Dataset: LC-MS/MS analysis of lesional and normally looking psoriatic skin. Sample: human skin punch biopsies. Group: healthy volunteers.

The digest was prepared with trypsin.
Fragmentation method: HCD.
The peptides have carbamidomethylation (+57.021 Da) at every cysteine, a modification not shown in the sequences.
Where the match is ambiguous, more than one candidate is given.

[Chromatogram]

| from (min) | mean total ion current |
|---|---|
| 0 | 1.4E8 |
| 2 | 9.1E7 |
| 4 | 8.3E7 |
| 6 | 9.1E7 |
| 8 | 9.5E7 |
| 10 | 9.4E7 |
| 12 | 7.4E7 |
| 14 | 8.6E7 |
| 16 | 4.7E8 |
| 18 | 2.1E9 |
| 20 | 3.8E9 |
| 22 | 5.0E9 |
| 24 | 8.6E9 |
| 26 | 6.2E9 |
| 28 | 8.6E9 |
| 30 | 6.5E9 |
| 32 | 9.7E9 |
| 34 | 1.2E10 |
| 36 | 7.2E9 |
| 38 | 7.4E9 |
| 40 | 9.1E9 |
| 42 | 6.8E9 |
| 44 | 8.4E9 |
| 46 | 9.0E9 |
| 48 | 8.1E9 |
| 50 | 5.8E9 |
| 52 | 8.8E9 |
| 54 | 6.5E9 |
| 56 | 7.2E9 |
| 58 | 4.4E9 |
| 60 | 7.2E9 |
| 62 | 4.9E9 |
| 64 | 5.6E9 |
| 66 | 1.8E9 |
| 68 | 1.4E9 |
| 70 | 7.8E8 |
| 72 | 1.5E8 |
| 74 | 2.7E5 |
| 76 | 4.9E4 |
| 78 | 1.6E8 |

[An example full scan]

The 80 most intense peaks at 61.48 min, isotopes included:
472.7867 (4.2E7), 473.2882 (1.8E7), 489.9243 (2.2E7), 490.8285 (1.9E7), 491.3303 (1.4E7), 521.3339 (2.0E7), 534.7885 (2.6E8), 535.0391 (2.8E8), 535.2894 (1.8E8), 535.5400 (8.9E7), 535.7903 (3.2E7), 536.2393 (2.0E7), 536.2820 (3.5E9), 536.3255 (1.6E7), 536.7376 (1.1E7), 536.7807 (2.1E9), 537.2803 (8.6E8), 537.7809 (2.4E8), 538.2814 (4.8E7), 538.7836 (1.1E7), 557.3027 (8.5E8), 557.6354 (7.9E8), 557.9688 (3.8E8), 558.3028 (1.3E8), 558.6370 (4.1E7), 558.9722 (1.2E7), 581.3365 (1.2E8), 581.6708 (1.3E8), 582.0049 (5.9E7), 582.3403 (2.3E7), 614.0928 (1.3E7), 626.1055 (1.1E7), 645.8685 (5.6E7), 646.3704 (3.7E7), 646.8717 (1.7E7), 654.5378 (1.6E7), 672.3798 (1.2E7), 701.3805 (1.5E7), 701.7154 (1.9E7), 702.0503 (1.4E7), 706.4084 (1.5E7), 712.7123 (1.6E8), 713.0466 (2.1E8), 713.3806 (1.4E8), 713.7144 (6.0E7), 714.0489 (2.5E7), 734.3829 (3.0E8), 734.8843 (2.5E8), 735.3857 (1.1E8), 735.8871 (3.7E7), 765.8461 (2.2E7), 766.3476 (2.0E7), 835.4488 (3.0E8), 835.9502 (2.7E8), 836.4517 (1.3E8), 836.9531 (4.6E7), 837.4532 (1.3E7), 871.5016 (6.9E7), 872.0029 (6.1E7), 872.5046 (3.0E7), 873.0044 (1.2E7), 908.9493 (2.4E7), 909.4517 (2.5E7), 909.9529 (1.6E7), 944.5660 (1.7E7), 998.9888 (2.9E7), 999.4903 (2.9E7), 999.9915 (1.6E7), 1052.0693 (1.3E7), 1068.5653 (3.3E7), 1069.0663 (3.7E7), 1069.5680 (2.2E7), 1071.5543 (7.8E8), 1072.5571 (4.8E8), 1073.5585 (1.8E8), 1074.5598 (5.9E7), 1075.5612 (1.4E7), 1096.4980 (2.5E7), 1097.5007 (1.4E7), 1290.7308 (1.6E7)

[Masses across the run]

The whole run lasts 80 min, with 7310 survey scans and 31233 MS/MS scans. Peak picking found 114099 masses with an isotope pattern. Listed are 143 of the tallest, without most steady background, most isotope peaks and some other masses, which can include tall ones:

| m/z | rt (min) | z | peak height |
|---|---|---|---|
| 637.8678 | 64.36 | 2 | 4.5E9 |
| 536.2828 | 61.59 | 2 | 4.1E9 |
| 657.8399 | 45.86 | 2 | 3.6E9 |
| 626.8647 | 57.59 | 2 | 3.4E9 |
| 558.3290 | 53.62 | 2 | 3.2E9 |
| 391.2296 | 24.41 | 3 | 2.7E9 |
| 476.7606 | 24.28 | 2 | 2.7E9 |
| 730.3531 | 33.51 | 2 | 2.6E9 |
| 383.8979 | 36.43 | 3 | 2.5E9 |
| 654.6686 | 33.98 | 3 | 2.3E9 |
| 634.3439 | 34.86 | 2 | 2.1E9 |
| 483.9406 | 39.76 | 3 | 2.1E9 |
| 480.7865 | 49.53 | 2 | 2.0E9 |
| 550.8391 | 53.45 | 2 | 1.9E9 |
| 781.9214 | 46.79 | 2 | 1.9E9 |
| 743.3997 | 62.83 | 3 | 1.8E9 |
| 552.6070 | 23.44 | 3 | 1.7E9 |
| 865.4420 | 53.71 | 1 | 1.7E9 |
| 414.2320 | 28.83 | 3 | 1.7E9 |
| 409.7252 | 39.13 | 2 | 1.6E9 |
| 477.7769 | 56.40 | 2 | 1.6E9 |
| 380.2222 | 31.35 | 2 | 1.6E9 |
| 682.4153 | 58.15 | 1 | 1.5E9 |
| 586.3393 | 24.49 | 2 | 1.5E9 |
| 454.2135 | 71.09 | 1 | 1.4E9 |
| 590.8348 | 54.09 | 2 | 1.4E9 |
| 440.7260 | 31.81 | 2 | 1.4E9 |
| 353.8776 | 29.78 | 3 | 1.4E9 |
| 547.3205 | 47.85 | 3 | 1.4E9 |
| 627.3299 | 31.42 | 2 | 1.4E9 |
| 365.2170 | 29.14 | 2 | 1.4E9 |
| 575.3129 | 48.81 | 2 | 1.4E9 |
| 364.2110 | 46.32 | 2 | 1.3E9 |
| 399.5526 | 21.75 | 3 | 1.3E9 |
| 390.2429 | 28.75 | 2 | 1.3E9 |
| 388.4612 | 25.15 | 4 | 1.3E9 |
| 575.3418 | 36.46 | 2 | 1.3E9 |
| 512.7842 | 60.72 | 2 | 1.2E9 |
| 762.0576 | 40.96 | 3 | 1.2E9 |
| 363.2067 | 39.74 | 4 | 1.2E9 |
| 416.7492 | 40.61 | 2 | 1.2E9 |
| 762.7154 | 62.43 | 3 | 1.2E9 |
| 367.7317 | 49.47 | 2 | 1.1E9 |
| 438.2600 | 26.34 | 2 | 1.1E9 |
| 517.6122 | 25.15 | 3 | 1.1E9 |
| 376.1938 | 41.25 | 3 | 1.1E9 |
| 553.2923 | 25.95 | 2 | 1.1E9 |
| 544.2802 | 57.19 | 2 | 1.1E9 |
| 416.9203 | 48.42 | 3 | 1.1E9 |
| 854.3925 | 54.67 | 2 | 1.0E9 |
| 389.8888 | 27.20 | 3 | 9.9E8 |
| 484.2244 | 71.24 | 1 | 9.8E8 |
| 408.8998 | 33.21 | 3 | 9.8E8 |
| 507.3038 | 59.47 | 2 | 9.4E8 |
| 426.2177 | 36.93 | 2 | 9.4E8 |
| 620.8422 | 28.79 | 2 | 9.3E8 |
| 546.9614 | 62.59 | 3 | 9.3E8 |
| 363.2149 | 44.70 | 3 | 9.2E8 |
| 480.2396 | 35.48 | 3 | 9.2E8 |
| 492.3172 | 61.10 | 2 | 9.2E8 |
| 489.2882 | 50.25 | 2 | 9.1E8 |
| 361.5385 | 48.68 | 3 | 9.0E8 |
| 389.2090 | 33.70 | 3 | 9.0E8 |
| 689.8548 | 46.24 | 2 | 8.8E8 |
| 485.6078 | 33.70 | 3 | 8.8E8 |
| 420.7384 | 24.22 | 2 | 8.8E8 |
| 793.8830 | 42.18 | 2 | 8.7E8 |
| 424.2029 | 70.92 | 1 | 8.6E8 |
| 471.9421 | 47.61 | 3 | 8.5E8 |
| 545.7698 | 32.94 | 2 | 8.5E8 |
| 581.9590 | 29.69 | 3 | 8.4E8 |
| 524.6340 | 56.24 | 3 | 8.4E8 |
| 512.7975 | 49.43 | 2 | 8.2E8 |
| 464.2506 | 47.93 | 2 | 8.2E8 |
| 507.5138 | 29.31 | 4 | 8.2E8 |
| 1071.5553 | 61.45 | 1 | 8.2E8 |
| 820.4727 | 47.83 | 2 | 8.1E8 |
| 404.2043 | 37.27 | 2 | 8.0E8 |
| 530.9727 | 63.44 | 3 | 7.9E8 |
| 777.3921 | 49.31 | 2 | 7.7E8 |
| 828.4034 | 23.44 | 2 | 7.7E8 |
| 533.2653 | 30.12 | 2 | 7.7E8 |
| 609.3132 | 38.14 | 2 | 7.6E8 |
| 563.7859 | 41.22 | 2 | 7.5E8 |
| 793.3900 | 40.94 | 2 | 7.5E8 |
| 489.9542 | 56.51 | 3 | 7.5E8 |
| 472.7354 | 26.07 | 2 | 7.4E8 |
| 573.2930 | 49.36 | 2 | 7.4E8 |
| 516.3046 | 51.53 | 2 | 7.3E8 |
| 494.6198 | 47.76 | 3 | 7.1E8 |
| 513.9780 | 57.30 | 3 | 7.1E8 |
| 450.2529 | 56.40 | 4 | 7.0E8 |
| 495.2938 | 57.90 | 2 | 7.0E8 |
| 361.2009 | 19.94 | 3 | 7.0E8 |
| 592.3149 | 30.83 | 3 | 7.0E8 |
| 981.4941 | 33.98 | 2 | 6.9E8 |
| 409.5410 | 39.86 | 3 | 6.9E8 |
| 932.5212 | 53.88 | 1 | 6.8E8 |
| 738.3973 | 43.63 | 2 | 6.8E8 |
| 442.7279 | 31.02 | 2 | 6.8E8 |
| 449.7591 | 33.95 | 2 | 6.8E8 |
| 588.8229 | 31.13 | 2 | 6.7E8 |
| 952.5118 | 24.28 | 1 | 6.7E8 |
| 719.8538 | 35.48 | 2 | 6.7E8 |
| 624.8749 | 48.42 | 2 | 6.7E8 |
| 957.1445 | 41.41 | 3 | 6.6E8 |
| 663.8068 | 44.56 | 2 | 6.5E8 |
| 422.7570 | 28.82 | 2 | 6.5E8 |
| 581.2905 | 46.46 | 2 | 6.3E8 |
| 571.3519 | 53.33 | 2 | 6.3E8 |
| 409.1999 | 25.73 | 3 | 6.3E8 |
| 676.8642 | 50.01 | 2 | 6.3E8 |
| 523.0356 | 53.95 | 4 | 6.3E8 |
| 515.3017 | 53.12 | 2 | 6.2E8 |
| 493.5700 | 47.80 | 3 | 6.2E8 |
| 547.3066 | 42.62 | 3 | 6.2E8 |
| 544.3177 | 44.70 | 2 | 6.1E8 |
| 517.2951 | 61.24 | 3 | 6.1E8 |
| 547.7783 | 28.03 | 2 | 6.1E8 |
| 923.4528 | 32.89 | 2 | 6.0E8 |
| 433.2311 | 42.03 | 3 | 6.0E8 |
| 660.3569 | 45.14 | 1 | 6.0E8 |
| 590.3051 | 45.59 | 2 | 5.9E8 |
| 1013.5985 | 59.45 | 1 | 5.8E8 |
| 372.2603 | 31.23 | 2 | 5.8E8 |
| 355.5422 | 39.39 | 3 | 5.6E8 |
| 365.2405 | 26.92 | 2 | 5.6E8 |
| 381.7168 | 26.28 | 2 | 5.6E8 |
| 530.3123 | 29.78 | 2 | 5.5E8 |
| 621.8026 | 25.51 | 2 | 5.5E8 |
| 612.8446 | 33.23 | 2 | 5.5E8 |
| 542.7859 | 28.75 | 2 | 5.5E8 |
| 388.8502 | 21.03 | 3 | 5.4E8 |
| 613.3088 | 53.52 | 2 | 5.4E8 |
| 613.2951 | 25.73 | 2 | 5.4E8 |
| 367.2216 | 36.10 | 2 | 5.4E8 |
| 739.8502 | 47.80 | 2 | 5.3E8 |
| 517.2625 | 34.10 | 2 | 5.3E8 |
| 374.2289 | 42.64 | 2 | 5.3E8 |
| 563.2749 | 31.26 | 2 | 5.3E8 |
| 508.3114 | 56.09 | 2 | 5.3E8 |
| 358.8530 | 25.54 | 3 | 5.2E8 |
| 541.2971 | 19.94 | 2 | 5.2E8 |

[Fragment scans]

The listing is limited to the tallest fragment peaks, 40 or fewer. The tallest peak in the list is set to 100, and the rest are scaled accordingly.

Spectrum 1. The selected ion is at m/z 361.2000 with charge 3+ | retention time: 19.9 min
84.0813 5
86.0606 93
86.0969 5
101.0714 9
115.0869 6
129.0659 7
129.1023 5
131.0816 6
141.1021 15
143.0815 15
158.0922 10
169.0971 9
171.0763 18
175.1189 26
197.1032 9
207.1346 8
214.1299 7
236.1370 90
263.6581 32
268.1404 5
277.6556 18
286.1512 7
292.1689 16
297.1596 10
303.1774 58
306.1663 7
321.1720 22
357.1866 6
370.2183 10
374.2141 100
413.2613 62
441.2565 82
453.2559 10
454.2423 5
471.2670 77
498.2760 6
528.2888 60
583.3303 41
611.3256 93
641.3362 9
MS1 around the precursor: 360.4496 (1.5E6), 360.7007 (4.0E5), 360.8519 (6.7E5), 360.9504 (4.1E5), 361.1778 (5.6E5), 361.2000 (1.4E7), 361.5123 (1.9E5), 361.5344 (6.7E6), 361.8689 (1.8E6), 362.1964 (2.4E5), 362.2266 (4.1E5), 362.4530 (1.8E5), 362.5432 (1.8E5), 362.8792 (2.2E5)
Best hit: VASRGGHLER
Estimated probability: 75%
Also possible: other [25%]
Source protein: Echinoderm microtubule-associated protein-like 6 (EML6, Q6ZMW3), if the peptide is right
Marked peaks:
- 175.1189: y1
- 277.6556: y4^2
- 611.3256: y5
- 306.1663: y5^2
- 471.2670: b5
- 236.1370: b5^2
- 528.2888: b6
- 454.2423: b9^2
- 158.0922: y1-17
- 286.1512: y2-18
- 297.1596: y5-18^2
- 453.2559: b5-18
- 86.0969: immonium L/I

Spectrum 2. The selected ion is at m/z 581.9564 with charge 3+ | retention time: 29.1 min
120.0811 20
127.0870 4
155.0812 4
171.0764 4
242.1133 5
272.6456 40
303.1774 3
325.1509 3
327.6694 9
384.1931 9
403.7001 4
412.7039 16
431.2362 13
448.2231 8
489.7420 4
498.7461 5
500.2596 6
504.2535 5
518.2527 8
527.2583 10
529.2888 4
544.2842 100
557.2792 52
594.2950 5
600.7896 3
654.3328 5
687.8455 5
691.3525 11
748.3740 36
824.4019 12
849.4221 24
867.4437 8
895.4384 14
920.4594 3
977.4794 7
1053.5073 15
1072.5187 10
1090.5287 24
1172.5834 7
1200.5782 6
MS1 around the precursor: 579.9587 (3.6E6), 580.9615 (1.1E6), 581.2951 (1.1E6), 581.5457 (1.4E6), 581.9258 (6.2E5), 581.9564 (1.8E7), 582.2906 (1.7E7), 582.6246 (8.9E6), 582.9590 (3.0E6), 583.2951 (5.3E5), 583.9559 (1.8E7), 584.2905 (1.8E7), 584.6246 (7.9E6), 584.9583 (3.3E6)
Best hit: GARGSAGPP(ox)GATGFP(ox)GAAGR
Estimated probability: 90%
Source protein: Collagen alpha-1(I) chain (COL1A1, P02452)
Marked peaks:
- 303.1774: y3
- 431.2362: y5
- 544.2842: y6
- 272.6456: y6^2
- 691.3525: y7
- 748.3740: y8
- 849.4221: y9
- 920.4594: y10
- 977.4794: y11
- 1090.5287: y12
- 594.2950: y13^2
- 500.2596: b6
- 557.2792: b7
- 654.3328: b8
- 327.6694: b8^2
- 384.1931: b9^2
- 824.4019: b10
- 412.7039: b10^2
- 895.4384: b11
- 448.2231: b11^2
- 498.7461: b12^2
- 1053.5073: b13
- 527.2583: b13^2
- 1200.5782: b14
- 600.7896: b14^2
- 1072.5187: y12-18
- 403.7001: b10-18^2
- 489.7420: b12-18^2
- 518.2527: b13-18^2
- 867.4437: a11
- 1172.5834: a14
- 127.0870: int GP-28
- 155.0812: int GP
- 171.0764: int P(ox)G
- 242.1133: int P(ox)GA
- 325.1509: int GPP(ox)G
- 120.0811: immonium F

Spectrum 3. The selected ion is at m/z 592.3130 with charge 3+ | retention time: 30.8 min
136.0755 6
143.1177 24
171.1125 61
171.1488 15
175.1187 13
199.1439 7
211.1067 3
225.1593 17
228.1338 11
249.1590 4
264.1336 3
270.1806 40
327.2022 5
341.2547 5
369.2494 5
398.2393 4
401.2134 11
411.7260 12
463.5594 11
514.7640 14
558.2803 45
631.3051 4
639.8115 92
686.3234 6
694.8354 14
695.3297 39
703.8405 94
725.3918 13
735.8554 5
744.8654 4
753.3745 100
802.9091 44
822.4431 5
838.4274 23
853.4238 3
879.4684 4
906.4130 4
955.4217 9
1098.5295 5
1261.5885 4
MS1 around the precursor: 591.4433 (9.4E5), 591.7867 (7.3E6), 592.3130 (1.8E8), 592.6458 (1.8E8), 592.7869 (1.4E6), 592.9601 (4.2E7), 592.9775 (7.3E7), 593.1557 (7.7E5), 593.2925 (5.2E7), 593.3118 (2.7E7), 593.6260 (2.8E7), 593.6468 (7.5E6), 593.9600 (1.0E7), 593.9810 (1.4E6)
Best hit: VAVVQYSGTGQQRPER
Estimated probability: 99%
Source protein: Collagen alpha-1(VI) chain (COL6A1, P12109)
Marked peaks:
- 175.1187: y1
- 401.2134: y3
- 514.7640: y9^2
- 558.2803: y10^2
- 639.8115: y11^2
- 703.8405: y12^2
- 753.3745: y13^2
- 802.9091: y14^2
- 838.4274: y15^2
- 171.1125: b2
- 270.1806: b3
- 369.2494: b4
- 853.4238: y7-17
- 1098.5295: y10-17
- 1261.5885: y11-17
- 694.8354: y12-18^2
- 695.3297: y12-17^2
- 744.8654: y13-17^2
- 143.1177: a2
- 341.2547: a4
- 171.1488: int VV-28
- 199.1439: int VV
- 228.1338: int VQ
- 327.2022: int VVQ
- 398.2393: int AVVQ
- 136.0755: immonium Y

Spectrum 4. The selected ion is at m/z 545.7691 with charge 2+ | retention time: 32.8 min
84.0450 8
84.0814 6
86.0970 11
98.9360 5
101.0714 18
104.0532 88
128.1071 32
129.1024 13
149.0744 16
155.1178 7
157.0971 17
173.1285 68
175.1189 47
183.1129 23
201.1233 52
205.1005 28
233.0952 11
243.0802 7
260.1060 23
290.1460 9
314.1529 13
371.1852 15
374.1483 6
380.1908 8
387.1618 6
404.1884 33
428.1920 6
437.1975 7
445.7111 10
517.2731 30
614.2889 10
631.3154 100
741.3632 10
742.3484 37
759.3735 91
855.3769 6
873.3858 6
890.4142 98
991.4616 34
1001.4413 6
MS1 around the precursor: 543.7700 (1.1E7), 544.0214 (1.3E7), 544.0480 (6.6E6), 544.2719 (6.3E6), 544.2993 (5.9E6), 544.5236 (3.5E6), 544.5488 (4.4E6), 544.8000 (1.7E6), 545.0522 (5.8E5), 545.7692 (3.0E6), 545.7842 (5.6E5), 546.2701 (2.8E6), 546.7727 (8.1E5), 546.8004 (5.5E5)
Best hit: VTMQNLNDR
Estimated probability: 99%
Source protein: Keratin, type I cytoskeletal 10 (KRT10, P13645) (or a close relative)
Marked peaks:
- 175.1189: y1
- 290.1460: y2
- 404.1884: y3
- 517.2731: y4
- 631.3154: y5
- 759.3735: y6
- 380.1908: y6^2
- 890.4142: y7
- 445.7111: y7^2
- 991.4616: y8
- 201.1233: b2
- 387.1618: y3-17
- 614.2889: y5-17
- 741.3632: y6-18
- 742.3484: y6-17
- 371.1852: y6-18^2
- 873.3858: y7-17
- 437.1975: y7-17^2
- 183.1129: b2-18
- 314.1529: b3-18
- 173.1285: a2
- 205.1005: int TM-28
- 233.0952: int TM
- 260.1060: int MQ
- 374.1483: int MQN
- 84.0450: immonium Q-17
- 86.0970: immonium L/I
- 101.0714: immonium Q
- 104.0532: immonium M

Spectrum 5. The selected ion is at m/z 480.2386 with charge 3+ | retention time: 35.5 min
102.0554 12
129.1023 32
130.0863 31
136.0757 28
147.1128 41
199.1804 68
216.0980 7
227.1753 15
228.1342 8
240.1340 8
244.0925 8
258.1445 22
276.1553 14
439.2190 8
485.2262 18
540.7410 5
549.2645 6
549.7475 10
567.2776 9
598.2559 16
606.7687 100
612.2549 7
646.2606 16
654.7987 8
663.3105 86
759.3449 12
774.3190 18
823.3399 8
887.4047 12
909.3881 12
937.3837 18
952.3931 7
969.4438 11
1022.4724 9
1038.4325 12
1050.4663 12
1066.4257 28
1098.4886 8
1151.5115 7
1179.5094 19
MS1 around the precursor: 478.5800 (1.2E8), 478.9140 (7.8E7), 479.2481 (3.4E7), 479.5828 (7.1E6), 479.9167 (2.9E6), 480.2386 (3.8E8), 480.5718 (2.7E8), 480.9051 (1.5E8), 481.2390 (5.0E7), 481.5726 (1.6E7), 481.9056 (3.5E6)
Best hit: ILNEMRDQYEK
Estimated probability: 99%
Source protein: Keratin, type I cytoskeletal 14 (KRT14, P02533) (or a close relative)
Marked peaks:
- 147.1128: y1
- 276.1553: y2
- 439.2190: y3
- 567.2776: y4
- 969.4438: y7
- 485.2262: y7^2
- 1098.4886: y8
- 549.7475: y8^2
- 606.7687: y9^2
- 663.3105: y10^2
- 227.1753: b2
- 129.1023: y1-18
- 130.0863: y1-17
- 258.1445: y2-18
- 549.2645: y4-18
- 540.7410: y8-18^2
- 598.2559: y9-17^2
- 654.7987: y10-17^2
- 199.1804: a2
- 216.0980: int NE-28
- 228.1342: int LN
- 244.0925: int NE
- 102.0554: immonium E
- 136.0757: immonium Y

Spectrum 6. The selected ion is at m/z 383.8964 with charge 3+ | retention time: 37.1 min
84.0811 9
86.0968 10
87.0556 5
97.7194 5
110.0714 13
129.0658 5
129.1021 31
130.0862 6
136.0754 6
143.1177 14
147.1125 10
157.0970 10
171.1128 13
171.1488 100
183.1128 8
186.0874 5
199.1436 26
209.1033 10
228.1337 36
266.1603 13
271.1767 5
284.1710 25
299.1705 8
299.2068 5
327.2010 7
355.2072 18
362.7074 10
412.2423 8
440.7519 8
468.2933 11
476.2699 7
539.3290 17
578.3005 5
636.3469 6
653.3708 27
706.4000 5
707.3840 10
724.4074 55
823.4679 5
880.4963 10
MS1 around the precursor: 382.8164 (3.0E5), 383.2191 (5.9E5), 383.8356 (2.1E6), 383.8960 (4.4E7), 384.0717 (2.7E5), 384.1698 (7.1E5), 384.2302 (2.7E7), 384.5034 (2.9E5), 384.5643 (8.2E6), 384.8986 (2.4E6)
Best hit: VVAGVANALAHK
Estimated probability: 99%
Source protein: Hemoglobin subunit beta (HBB, P68871) (or a close relative)
Marked peaks:
- 147.1125: y1
- 284.1710: y2
- 355.2072: y3
- 468.2933: y4
- 539.3290: y5
- 653.3708: y6
- 724.4074: y7
- 362.7074: y7^2
- 823.4679: y8
- 412.2423: y8^2
- 880.4963: y9
- 440.7519: y9^2
- 476.2699: y10^2
- 199.1436: b2
- 327.2010: b4
- 129.1021: y1-18
- 130.0862: y1-17
- 266.1603: y2-18
- 636.3469: y6-17
- 707.3840: y7-17
- 171.1488: a2
- 299.2068: a4
- 129.0658: int AG
- 143.1177: int VA-28
- 157.0970: int GV
- 171.1128: int VA
- 186.0874: int AN
- 209.1033: int AH
- 228.1337: int VAG
- 299.1705: int NAL
- 84.0811: immonium K-17
- 86.0968: immonium L/I
- 87.0556: immonium N
- 110.0714: immonium H

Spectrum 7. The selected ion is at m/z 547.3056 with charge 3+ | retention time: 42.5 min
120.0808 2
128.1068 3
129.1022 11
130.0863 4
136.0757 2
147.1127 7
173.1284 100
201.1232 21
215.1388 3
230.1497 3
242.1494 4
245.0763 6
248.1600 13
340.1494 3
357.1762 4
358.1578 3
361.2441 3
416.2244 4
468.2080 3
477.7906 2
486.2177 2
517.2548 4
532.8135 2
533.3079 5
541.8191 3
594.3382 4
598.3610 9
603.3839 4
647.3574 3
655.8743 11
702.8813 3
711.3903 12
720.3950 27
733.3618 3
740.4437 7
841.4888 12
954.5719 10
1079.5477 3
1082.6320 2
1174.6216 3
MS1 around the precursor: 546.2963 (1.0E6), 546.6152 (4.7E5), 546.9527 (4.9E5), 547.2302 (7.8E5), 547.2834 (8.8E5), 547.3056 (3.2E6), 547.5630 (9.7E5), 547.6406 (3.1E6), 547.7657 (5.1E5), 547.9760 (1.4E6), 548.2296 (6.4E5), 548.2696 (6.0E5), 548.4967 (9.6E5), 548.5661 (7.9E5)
Best hit: SLEDLQLTHNKITK
Estimated probability: 99%
Source protein: Lumican (LUM, P51884)
Marked peaks:
- 147.1127: y1
- 248.1600: y2
- 361.2441: y3
- 603.3839: y5
- 740.4437: y6
- 841.4888: y7
- 954.5719: y8
- 477.7906: y8^2
- 1082.6320: y9
- 541.8191: y9^2
- 598.3610: y10^2
- 655.8743: y11^2
- 720.3950: y12^2
- 201.1232: b2
- 129.1022: y1-18
- 130.0863: y1-17
- 230.1497: y2-18
- 532.8135: y9-18^2
- 533.3079: y9-17^2
- 647.3574: y11-17^2
- 711.3903: y12-18^2
- 173.1284: a2
- 215.1388: int LT
- 242.1494: int LQ
- 245.0763: int ED
- 340.1494: int LED-18
- 357.1762: int DLQ
- 358.1578: int LED
- 486.2177: int EDLQ

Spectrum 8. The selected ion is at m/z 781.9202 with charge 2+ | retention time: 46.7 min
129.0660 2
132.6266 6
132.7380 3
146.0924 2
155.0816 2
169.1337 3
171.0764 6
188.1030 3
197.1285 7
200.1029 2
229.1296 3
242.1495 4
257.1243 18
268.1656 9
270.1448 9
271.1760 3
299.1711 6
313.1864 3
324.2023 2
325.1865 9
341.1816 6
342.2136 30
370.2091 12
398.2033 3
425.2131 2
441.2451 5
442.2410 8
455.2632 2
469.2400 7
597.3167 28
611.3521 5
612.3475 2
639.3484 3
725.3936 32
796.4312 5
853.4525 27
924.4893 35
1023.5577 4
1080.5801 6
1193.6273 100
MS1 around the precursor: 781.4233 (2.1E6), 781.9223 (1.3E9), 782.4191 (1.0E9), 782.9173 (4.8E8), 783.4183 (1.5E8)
Best hit: GAAGLP(ox)GVAGAP(ox)GLP(ox)GPR
Estimated probability: 70%
Also possible: other [30%]
Source protein: Collagen alpha-2(I) chain (COL1A2, P08123), if the peptide is right
Marked peaks:
- 442.2410: y4
- 612.3475: y6
- 725.3936: y7
- 796.4312: y8
- 853.4525: y9
- 924.4893: y10
- 1023.5577: y11
- 1080.5801: y12
- 1193.6273: y13
- 597.3167: y13^2
- 129.0660: b2
- 200.1029: b3
- 257.1243: b4
- 370.2091: b5
- 639.3484: b8
- 425.2131: y4-17
- 229.1296: a4
- 342.2136: a5
- 611.3521: a8
- 155.0816: int GP
- 171.0764: int P(ox)G
- 242.1495: int AGL
- 270.1448: int P(ox)GV
- 299.1711: int VAGA
- 313.1864: int AAGL
- 341.1816: int GLP(ox)G
- 398.2033: int P(ox)GVAG
- 469.2400: int P(ox)GVAGA

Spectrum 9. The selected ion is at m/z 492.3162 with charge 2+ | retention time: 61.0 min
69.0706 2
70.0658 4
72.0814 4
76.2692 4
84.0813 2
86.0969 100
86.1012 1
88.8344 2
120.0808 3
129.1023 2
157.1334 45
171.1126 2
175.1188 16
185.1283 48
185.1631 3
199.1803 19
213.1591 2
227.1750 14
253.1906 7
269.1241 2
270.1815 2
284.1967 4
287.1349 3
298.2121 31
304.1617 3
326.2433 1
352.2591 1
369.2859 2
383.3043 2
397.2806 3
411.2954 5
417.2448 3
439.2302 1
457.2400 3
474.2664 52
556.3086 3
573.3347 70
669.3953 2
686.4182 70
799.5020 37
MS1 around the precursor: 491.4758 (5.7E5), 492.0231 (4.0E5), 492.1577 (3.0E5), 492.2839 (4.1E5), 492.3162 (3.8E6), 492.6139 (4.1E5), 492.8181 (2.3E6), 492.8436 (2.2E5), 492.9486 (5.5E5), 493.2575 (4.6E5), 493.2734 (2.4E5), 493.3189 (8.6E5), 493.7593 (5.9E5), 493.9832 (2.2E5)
Best hit: ALILVGLER
Estimated probability: 99%
Source protein: Collagen alpha-3(VI) chain (COL6A3, P12111)
Marked peaks:
- 175.1188: y1
- 304.1617: y2
- 417.2448: y3
- 474.2664: y4
- 573.3347: y5
- 686.4182: y6
- 799.5020: y7
- 185.1283: b2
- 298.2121: b3
- 411.2954: b4
- 287.1349: y2-17
- 457.2400: y4-17
- 556.3086: y5-17
- 669.3953: y6-17
- 157.1334: a2
- 383.3043: a4
- 171.1126: int GL
- 185.1631: int LV-28
- 199.1803: int LI-28
- 213.1591: int LV
- 227.1750: int LI
- 270.1815: int LVG
- 326.2433: int ILV
- 72.0814: immonium V
- 86.0969: immonium L/I

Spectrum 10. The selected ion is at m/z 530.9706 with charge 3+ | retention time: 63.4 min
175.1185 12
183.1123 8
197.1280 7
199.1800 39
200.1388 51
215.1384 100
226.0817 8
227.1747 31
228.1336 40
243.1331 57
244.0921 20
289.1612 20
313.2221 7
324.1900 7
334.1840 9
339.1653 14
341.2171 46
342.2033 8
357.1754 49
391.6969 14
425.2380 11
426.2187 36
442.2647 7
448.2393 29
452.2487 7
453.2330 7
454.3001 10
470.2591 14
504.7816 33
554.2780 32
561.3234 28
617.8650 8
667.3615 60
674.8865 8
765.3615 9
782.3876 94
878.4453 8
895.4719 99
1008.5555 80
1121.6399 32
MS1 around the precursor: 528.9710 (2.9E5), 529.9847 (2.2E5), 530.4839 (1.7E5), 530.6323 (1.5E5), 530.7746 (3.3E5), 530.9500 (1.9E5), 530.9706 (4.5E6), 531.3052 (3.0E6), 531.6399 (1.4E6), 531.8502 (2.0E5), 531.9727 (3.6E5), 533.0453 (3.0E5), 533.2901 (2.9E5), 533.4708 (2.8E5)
Best hit: LENLLLLDLQHNR
Estimated probability: 99%
Source protein: Prolargin (PRELP, P51888)
Marked peaks:
- 175.1185: y1
- 289.1612: y2
- 426.2187: y3
- 554.2780: y4
- 667.3615: y5
- 334.1840: y5^2
- 782.3876: y6
- 391.6969: y6^2
- 895.4719: y7
- 448.2393: y7^2
- 1008.5555: y8
- 504.7816: y8^2
- 1121.6399: y9
- 561.3234: y9^2
- 617.8650: y10^2
- 674.8865: y11^2
- 243.1331: b2
- 357.1754: b3
- 470.2591: b4
- 765.3615: y6-17
- 878.4453: y7-17
- 339.1653: b3-18
- 452.2487: b4-18
- 453.2330: b4-17
- 215.1384: a2
- 442.2647: a4
- 199.1800: int LL-28
- 200.1388: int NL-28
- 226.0817: int EN-18
- 227.1747: int LL
- 228.1336: int NL
- 244.0921: int EN
- 341.2171: int NLL
- 342.2033: int LLD
- 454.3001: int NLLL

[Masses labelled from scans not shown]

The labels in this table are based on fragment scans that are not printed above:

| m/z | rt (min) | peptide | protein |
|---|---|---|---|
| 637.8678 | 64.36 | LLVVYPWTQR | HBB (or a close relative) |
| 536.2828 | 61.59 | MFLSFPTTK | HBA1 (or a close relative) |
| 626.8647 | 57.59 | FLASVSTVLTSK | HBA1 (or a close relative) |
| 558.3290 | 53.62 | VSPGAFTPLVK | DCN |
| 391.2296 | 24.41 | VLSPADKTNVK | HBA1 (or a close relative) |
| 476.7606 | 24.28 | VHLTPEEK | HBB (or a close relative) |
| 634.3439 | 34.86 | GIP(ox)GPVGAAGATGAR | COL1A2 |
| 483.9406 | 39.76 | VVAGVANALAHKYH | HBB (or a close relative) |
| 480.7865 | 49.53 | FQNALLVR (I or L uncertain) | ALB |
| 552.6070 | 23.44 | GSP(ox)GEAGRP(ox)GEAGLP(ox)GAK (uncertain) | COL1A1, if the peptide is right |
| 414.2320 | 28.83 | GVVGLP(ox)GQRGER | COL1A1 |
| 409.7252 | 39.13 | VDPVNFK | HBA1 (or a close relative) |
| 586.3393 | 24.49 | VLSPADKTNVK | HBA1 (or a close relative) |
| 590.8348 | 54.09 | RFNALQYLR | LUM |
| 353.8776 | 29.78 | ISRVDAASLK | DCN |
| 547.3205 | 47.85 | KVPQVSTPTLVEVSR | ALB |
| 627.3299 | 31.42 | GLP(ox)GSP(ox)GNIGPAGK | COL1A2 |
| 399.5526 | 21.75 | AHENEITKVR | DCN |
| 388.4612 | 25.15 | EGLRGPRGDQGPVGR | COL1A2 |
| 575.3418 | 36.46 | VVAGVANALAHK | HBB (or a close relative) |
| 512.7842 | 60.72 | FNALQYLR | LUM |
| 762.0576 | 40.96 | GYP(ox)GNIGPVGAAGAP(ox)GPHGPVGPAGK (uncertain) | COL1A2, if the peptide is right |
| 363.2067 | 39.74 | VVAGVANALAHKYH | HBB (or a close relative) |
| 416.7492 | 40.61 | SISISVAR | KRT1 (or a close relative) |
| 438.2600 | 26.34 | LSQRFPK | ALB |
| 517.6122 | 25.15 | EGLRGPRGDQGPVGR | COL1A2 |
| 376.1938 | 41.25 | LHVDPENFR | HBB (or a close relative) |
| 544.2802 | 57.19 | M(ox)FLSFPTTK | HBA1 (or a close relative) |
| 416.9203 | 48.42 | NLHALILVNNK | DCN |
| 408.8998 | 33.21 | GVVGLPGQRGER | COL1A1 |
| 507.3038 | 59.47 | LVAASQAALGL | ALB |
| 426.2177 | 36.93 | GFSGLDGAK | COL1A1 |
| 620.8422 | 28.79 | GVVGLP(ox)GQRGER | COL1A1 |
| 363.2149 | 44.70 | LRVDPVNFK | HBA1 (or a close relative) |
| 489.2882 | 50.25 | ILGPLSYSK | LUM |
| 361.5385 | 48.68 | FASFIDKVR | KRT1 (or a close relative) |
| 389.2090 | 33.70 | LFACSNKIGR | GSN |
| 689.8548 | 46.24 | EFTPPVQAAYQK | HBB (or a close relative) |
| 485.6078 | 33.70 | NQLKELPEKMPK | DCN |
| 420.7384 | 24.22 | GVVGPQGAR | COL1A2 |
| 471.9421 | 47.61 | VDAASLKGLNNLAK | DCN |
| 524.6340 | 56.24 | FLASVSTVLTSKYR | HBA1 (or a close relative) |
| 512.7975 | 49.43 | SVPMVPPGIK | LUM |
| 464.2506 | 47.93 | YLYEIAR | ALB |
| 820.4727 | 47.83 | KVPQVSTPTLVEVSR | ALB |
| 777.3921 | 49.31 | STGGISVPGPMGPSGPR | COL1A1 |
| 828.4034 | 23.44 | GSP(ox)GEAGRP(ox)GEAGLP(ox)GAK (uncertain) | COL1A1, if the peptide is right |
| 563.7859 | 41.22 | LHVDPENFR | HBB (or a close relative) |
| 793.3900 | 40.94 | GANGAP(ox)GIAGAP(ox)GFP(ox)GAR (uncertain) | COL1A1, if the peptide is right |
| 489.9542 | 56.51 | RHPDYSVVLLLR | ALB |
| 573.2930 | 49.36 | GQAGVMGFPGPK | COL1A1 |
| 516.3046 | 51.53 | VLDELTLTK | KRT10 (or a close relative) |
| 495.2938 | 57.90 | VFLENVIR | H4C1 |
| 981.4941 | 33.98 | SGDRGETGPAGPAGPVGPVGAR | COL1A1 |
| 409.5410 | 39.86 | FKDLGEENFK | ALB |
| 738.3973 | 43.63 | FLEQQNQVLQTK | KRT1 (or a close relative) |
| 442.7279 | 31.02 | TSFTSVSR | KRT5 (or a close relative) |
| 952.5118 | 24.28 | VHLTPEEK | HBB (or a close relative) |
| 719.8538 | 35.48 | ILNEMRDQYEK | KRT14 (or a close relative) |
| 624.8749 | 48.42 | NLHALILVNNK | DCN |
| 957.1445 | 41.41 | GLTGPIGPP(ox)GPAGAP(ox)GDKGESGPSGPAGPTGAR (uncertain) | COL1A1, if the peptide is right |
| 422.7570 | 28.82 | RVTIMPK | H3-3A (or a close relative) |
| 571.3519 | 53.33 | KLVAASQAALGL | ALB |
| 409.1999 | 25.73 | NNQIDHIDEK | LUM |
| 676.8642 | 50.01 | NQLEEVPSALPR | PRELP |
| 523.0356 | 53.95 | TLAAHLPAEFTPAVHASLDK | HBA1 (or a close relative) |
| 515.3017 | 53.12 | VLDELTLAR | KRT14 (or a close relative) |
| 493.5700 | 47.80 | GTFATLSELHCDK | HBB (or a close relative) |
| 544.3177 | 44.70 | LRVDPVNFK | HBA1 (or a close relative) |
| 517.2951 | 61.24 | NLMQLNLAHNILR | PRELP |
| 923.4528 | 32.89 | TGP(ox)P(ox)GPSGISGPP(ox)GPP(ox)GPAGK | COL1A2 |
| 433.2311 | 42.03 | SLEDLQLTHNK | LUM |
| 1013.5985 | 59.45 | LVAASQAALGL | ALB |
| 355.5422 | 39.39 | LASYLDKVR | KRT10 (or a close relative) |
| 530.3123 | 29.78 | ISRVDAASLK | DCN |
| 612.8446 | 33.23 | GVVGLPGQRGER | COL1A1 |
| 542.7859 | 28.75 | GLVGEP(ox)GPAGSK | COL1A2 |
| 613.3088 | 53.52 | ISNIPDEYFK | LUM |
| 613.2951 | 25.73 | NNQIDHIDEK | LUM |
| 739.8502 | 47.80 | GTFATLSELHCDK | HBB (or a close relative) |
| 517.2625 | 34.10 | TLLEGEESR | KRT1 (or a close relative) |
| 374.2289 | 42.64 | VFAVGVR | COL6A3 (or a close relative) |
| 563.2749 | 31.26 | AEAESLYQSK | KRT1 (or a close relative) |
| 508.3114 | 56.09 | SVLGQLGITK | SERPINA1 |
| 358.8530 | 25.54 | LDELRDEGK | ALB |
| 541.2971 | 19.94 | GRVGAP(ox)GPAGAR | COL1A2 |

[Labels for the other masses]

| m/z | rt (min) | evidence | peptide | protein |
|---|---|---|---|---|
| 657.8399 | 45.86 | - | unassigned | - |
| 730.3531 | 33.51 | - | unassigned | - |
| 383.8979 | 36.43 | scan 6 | VVAGVANALAHK | HBB (or a close relative) |
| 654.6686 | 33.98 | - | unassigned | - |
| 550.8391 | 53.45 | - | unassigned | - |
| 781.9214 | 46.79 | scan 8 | GAAGLP(ox)GVAGAP(ox)GLP(ox)GPR (uncertain) | COL1A2, if the peptide is right |
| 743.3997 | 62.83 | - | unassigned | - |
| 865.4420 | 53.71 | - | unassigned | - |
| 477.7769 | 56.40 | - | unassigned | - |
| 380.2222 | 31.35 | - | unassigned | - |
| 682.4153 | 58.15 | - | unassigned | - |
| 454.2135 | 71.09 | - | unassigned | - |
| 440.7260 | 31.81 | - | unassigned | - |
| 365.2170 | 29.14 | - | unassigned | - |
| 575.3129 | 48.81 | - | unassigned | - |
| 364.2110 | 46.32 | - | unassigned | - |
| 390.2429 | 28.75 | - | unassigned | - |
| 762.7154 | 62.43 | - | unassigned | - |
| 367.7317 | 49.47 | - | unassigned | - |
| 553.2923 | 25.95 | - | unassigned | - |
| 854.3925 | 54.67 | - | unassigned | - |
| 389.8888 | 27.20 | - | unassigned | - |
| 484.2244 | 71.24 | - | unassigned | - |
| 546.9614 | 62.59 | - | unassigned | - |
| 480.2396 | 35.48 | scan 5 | ILNEMRDQYEK | KRT14 (or a close relative) |
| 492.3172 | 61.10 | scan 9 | ALILVGLER | COL6A3 |
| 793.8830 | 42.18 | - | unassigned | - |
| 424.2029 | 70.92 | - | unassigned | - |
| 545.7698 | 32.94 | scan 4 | VTMQNLNDR | KRT10 (or a close relative) |
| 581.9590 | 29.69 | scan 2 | GARGSAGPP(ox)GATGFP(ox)GAAGR | COL1A1 |
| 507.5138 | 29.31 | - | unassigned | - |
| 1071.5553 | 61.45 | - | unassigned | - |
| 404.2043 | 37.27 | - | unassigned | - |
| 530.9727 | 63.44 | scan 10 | LENLLLLDLQHNR | PRELP |
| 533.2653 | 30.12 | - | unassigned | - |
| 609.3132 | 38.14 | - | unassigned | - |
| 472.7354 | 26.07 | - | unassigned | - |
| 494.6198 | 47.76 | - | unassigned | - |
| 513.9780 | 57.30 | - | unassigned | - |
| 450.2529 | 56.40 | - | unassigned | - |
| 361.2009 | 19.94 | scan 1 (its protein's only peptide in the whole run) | VASRGGHLER (uncertain) | EML6, if the peptide is right (rests on one peptide) |
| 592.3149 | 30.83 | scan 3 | VAVVQYSGTGQQRPER | COL6A1 |
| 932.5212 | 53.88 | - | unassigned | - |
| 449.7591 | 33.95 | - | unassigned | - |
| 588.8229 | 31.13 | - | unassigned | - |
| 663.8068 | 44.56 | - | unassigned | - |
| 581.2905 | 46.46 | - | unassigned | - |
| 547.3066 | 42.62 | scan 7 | SLEDLQLTHNKITK | LUM |
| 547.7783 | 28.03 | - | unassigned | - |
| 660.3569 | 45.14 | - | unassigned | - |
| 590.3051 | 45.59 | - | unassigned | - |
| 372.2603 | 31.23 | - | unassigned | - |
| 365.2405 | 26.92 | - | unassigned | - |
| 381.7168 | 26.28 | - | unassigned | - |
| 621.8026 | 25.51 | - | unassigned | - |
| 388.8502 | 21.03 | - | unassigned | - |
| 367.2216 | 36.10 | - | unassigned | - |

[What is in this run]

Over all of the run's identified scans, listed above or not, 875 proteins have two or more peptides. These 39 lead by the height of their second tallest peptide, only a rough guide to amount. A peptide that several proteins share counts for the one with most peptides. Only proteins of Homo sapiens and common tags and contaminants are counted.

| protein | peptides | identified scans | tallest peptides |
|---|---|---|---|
| Hemoglobin subunit alpha (HBA1, P69905) | 77 | 230 | 4.1E9 3.4E9 2.9E9 |
| Hemoglobin subunit beta (HBB, P68871) | 56 | 176 | 4.5E9 3.1E9 2.7E9 |
| Collagen alpha-2(I) chain (COL1A2, P08123) | 95 | 258 | 2.1E9 1.9E9 1.4E9 |
| Collagen alpha-1(I) chain (COL1A1, P02452) | 144 | 472 | 1.7E9 1.7E9 9.4E8 |
| Decorin (DCN, P07585) | 77 | 200 | 3.2E9 1.4E9 1.3E9 |
| Albumin (ALB, P02768) | 98 | 184 | 2.0E9 1.4E9 1.3E9 |
| Lumican (LUM, P51884) | 64 | 137 | 1.4E9 1.2E9 9.1E8 |
| Keratin, type II cytoskeletal 1 (KRT1, P04264) | 102 | 170 | 1.2E9 9.0E8 8.2E8 |
| Keratin, type I cytoskeletal 10 (KRT10, P13645) | 85 | 164 | 9.4E8 8.5E8 7.3E8 |
| Collagen alpha-3(VI) chain (COL6A3, P12111) | 244 | 407 | 9.2E8 6.8E8 5.3E8 |
| Prolargin (PRELP, P51888) | 41 | 88 | 7.9E8 6.3E8 6.1E8 |
| Keratin, type I cytoskeletal 14 (KRT14, P02533) | 66 | 144 | 9.2E8 6.2E8 3.9E8 |
| Keratin, type II cytoskeletal 5 (KRT5, P13647) | 75 | 143 | 6.8E8 6.1E8 5.1E8 |
| Histone H3.3 (H3-3A, P84243) | 22 | 38 | 6.5E8 5.9E8 3.0E8 |
| Alpha-1-antitrypsin (SERPINA1, P01009) | 52 | 101 | 5.3E8 5.2E8 2.6E8 |
| Actin, cytoplasmic 1 (ACTB, P60709) | 60 | 115 | 9.5E8 4.5E8 4.3E8 |
| Collagen alpha-1(VI) chain (COL6A1, P12109) | 66 | 126 | 7.0E8 4.4E8 4.1E8 |
| Apolipoprotein A-I (APOA1, P02647) | 58 | 105 | 6.3E8 4.4E8 3.8E8 |
| Immunoglobulin gamma-1 heavy chain (P0DOX5) | 33 | 58 | 7.4E8 4.4E8 1.2E8 |
| Collagen alpha-2(VI) chain (COL6A2, P12110) | 59 | 94 | 4.5E8 3.8E8 2.8E8 |
| Haptoglobin (HP, P00738) | 33 | 44 | 4.0E8 3.7E8 3.7E8 |
| Histone H2B type 1-D (H2BC5, P58876) | 17 | 30 | 1.3E9 3.7E8 3.0E8 |
| Histone H4 (H4C1, P62805) | 28 | 48 | 7.0E8 3.6E8 2.8E8 |
| Mimecan (OGN, P20774) | 24 | 38 | 4.2E8 3.4E8 2.7E8 |
| Hemoglobin subunit delta (HBD, P02042) | 10 | 20 | 4.4E8 3.4E8 1.3E8 |
| Vimentin (VIM, P08670) | 86 | 188 | 3.2E8 3.2E8 3.1E8 |
| Histone H2A type 1-C (H2AC6, Q93077) (or a close relative) | 16 | 21 | 7.3E8 2.9E8 2.6E8 |
| Keratin, type II cytoskeletal 2 epidermal (KRT2, P35908) | 59 | 94 | 3.1E8 2.7E8 2.2E8 |
| Annexin A2 (ANXA2, P07355) | 61 | 101 | 2.8E8 2.6E8 2.4E8 |
| Galectin-7 (LGALS7, P47929) | 26 | 55 | 2.5E8 2.2E8 2.1E8 |
| Collagen alpha-1(III) chain (COL3A1, P02461) | 44 | 84 | 2.4E8 2.0E8 1.2E8 |
| Prelamin-A/C (LMNA, P02545) | 83 | 139 | 2.6E8 1.7E8 1.5E8 |
| Filaggrin (FLG, P20930) | 224 | 466 | 5.0E8 1.6E8 9.8E7 |
| Desmoplakin (DSP, P15924) | 242 | 325 | 2.7E8 1.5E8 1.0E8 |
| Serotransferrin (TF, P02787) | 42 | 74 | 4.9E8 1.4E8 1.4E8 |
| Peptidyl-prolyl cis-trans isomerase A (PPIA, P62937) | 18 | 30 | 2.3E8 1.4E8 8.1E7 |
| Immunoglobulin kappa light chain (P0DOX7) (or a close relative) | 12 | 22 | 2.0E8 1.3E8 2.6E7 |
| Apolipoprotein A-II (APOA2, P02652) | 9 | 12 | 1.5E8 1.3E8 6.9E7 |
| Histone H1.4 (H1-4, P10412) | 23 | 37 | 2.1E8 1.2E8 1.1E8 |

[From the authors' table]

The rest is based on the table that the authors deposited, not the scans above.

**Lesional psoriatic versus healthy human skin proteome [1-110 of 220]**

Punch biopsies from psoriatic plaques were compared with skin biopsies from healthy volunteers. In psoriasis, immune signalling drives keratinocytes to proliferate fast and to switch to a stress and wound-healing program, thickening the epidermis. Patients and volunteers are different people, and the volunteers were on average older.

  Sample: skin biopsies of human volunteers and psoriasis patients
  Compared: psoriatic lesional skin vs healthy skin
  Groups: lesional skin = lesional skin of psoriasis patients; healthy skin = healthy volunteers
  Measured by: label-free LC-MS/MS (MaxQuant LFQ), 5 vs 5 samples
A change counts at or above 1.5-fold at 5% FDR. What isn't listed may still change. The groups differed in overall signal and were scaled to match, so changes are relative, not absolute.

Of 837 proteins compared, 93 were higher and 127 lower in “lesional skin” than in “healthy skin”.

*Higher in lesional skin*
  S100A7 – Protein S100-A7	78-fold, 5/5 agree
  SERPINB3 – Serpin B3	45-fold, 5/5 agree
  NAMPT – Nicotinamide phosphoribosyltransferase	33-fold, 5/5 agree
  S100A8 – Protein S100-A8	27-fold, 5/5 agree
  KRT16 – Keratin, type I cytoskeletal 16	25-fold, 5/5 agree
  S100A9 – Protein S100-A9	22-fold, 5/5 agree
  FABP5 – Fatty acid-binding protein 5	17-fold, 5/5 agree
  TGM3 – Protein-glutamine gamma-glutamyltransferase E	13-fold, 5/5 agree
  IVL – Involucrin	8.3-fold, 5/5 agree
  KRT6A – Keratin, type II cytoskeletal 6A	6.3-fold, 5/5 agree
  EIF3C/EIF3CL – Eukaryotic translation initiation factor 3 subunit C	4.6-fold, 5/5 agree
  CRABP2 – Cellular retinoic acid-binding protein 2	4.4-fold, 5/5 agree
  EIF3A – Eukaryotic translation initiation factor 3 subunit A	4.3-fold, 5/5 agree
  EIF4A1 – Eukaryotic initiation factor 4A-I	3.7-fold, 5/5 agree
  NAPA – Alpha-soluble NSF attachment protein	3.6-fold, 5/5 agree
  PABPC1 – Polyadenylate-binding protein 1	3.6-fold, 5/5 agree
  GSTO1 – Glutathione S-transferase omega-1	3.3-fold, 5/5 agree
  CKMT1A – Creatine kinase U-type, mitochondrial	3.2-fold, 5/5 agree
  HNRNPL – Heterogeneous nuclear ribonucleoprotein L	2.8-fold, 5/5 agree
  LY6D – Lymphocyte antigen 6D	2.8-fold, 5/5 agree
  TPT1 – Translationally-controlled tumor protein	2.7-fold, 5/5 agree
  RPS17 – Small ribosomal subunit protein eS17	2.6-fold, 5/5 agree
  G3BP1 – Ras GTPase-activating protein-binding protein 1	2.6-fold, 5/5 agree
  NCCRP1 – F-box only protein 50	2.4-fold, 5/5 agree
  AHCY – Adenosylhomocysteinase	2.4-fold, 5/5 agree
  YBX1 – Y-box-binding protein 1	2.4-fold, 5/5 agree
  DDOST – Dolichyl-diphosphooligosaccharide--protein glycosyltransferase 48 kDa subunit	2.4-fold, 4/4 agree
  NACA – Nascent polypeptide-associated complex subunit alpha	2.4-fold, 5/5 agree
  SYNCRIP – Heterogeneous nuclear ribonucleoprotein Q	2.4-fold, 5/5 agree
  CCT8 – T-complex protein 1 subunit theta	2.3-fold, 5/5 agree
  SLC25A5 – ADP/ATP translocase 2	2.3-fold, 5/5 agree
  PNP – Purine nucleoside phosphorylase	2.2-fold, 5/5 agree
  ACTR3 – Actin-related protein 3	2.2-fold, 5/5 agree
  SERBP1 – SERPINE1 mRNA-binding protein 1	2.2-fold, 5/5 agree
  C1QBP – Complement component 1 Q subcomponent-binding protein, mitochondrial	2.2-fold, 5/5 agree
  CCT2 – T-complex protein 1 subunit beta	2.2-fold, 5/5 agree
  ARPC2 – Actin-related protein 2/3 complex subunit 2	2.2-fold, 5/5 agree
  KIF5B – Kinesin-1 heavy chain	2.2-fold, 5/5 agree
  RAB11B/RAB11A – Ras-related protein Rab-11B	2.1-fold, 5/5 agree
  STIP1 – Stress-induced-phosphoprotein 1	2.1-fold, 5/5 agree
  RPLP2 – Large ribosomal subunit protein P2	2.1-fold, 5/5 agree
  CALML5 – Calmodulin-like protein 5	2.1-fold, 5/5 agree
  PSMD11 – 26S proteasome non-ATPase regulatory subunit 11	2.1-fold, 5/5 agree
  CCT5 – T-complex protein 1 subunit epsilon	2-fold, 5/5 agree
  ARG1 – Arginase-1	2-fold, 5/5 agree
  RPL27 – Large ribosomal subunit protein eL27	2-fold, 5/5 agree
  RPLP0 – Large ribosomal subunit protein uL10	2-fold, 5/5 agree
  SOD2 – Superoxide dismutase [Mn], mitochondrial	2-fold, 5/5 agree
  EEF1D – Elongation factor 1-delta	1.9-fold, 5/5 agree
  PSME1 – Proteasome activator complex subunit 1	1.9-fold, 5/5 agree
  EEF2 – Elongation factor 2	1.9-fold, 5/5 agree
  NARS1 – Asparagine--tRNA ligase, cytoplasmic	1.9-fold, 5/5 agree
  HSD17B4 – Peroxisomal multifunctional enzyme type 2	1.9-fold, 4/4 agree
  RPL26 – Large ribosomal subunit protein uL24	1.9-fold, 5/5 agree
  RAB7A – Ras-related protein Rab-7a	1.9-fold, 5/5 agree

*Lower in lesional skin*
  KRT77 – Keratin, type II cytoskeletal 1b	15-fold, 2/2 agree
  POSTN – Periostin	13-fold, 5/5 agree
  MFAP4 – Microfibril-associated glycoprotein 4	10-fold, 5/5 agree
  KRT79 – Keratin, type II cytoskeletal 79	9.6-fold, 2/2 agree
  H2AC11/H2AC12/H2AC18/… – Histone H2A type 1	7.2-fold, 5/5 agree
  COL14A1 – Collagen alpha-1(XIV) chain	6.1-fold, 4/5 agree
  FLG2 – Filaggrin-2	6.1-fold, 5/5 agree
  COL3A1 – Collagen alpha-1(III) chain	5.5-fold, 3/3 agree
  BGN – Biglycan	5.1-fold, 5/5 agree
  KRT15 – Keratin, type I cytoskeletal 15	4.9-fold, 5/5 agree
  COL1A2 – Collagen alpha-2(I) chain	4.4-fold, 5/5 agree
  H2BC4 – Histone H2B type 1-C/E/F/G/I	4.2-fold, 5/5 agree
  Q9UL85 – Myosin-reactive immunoglobulin kappa chain variable region	4-fold, 4/4 agree
  ORM1 – Alpha-1-acid glycoprotein 1	4-fold, 5/5 agree
  ASPN – Asporin	3.9-fold, 5/5 agree
  OGN – Mimecan	3.9-fold, 5/5 agree
  CLEC3B – Tetranectin	3.7-fold, 3/3 agree
  COL1A1 – Collagen alpha-1(I) chain	3.6-fold, 5/5 agree
  VCAN – Versican core protein	3.5-fold, 4/4 agree
  KRT19 – Keratin, type I cytoskeletal 19	3.5-fold, 4/4 agree
  SERPINF1 – Pigment epithelium-derived factor	3.5-fold, 4/4 agree
  HSPB6 – Heat shock protein beta-6	3.4-fold, 2/2 agree
  A1BG – Alpha-1B-glycoprotein	3.3-fold, 5/5 agree
  DDAH2 – Putative hydrolase DDAH2	3.2-fold, 3/3 agree
  ABI3BP – Target of Nesh-SH3	3.1-fold, 4/4 agree
  ITIH4 – Inter-alpha-trypsin inhibitor heavy chain H4	3.1-fold, 5/5 agree
  GC – Vitamin D-binding protein	3.1-fold, 5/5 agree
  FLG – Filaggrin	3.1-fold, 5/5 agree
  APOA1 – Apolipoprotein A-I	3.1-fold, 5/5 agree
  A2KBC6 – Anti-FactorVIII scFv	3.1-fold, 4/4 agree
  OLFML3 – Olfactomedin-like protein 3	3-fold, 4/4 agree
  TPPP3 – Tubulin polymerization-promoting protein family member 3	3-fold, 4/4 agree
  FN1 – Fibronectin	3-fold, 5/5 agree
  APOE – Apolipoprotein E	2.9-fold, 5/5 agree
  PRKCSH – Glucosidase 2 subunit beta	2.9-fold, 4/4 agree
  SERPIND1 – Heparin cofactor 2	2.9-fold, 5/5 agree
  DPYSL3 – Dihydropyrimidinase-related protein 3	2.8-fold, 4/4 agree
  S6B291 – IgG H chain	2.8-fold, 4/4 agree
  APOA2 – Apolipoprotein A-II	2.8-fold, 5/5 agree
  HP – Haptoglobin	2.7-fold, 5/5 agree
  AMBP – Protein AMBP	2.7-fold, 5/5 agree
  CMA1 – Chymase	2.7-fold, 5/5 agree
  C9 – Complement component C9	2.7-fold, 3/3 agree
  ITGB4 – Integrin beta-4	2.7-fold, 3/3 agree
  TGFBI – Transforming growth factor-beta-induced protein ig-h3	2.7-fold, 5/5 agree
  CFD – Complement factor D	2.6-fold, 5/5 agree
  CKB – Creatine kinase B-type	2.5-fold, 5/5 agree
  CP – Ceruloplasmin	2.5-fold, 5/5 agree
  APOA4 – Apolipoprotein A-IV	2.5-fold, 5/5 agree
  TPSB2/TPSAB1 – Tryptase beta-2	2.5-fold, 5/5 agree
  HEL-214 – Epididymis luminal protein 214	2.5-fold, 5/5 agree
  ALB – Albumin	2.5-fold, 5/5 agree
  SERPINC1 – Antithrombin-III	2.4-fold, 5/5 agree
  C1S – Complement C1s subcomponent	2.4-fold, 2/2 agree
  KNG1 – Kininogen-1	2.4-fold, 5/5 agree

S100A7 (psoriasin), S100A8/A9, SERPINB3, keratins KRT16 and KRT6A and involucrin rise strongly, matching the hyperproliferative, inflamed epidermis of plaques; many translation factors and ribosomal proteins also rise. Dermal matrix proteins (collagens I, III and XIV, periostin, biglycan, mimecan) and plasma proteins fall, largely because the expanded epidermis makes up more of each biopsy. Normal-looking skin of patients shows part of this same shift.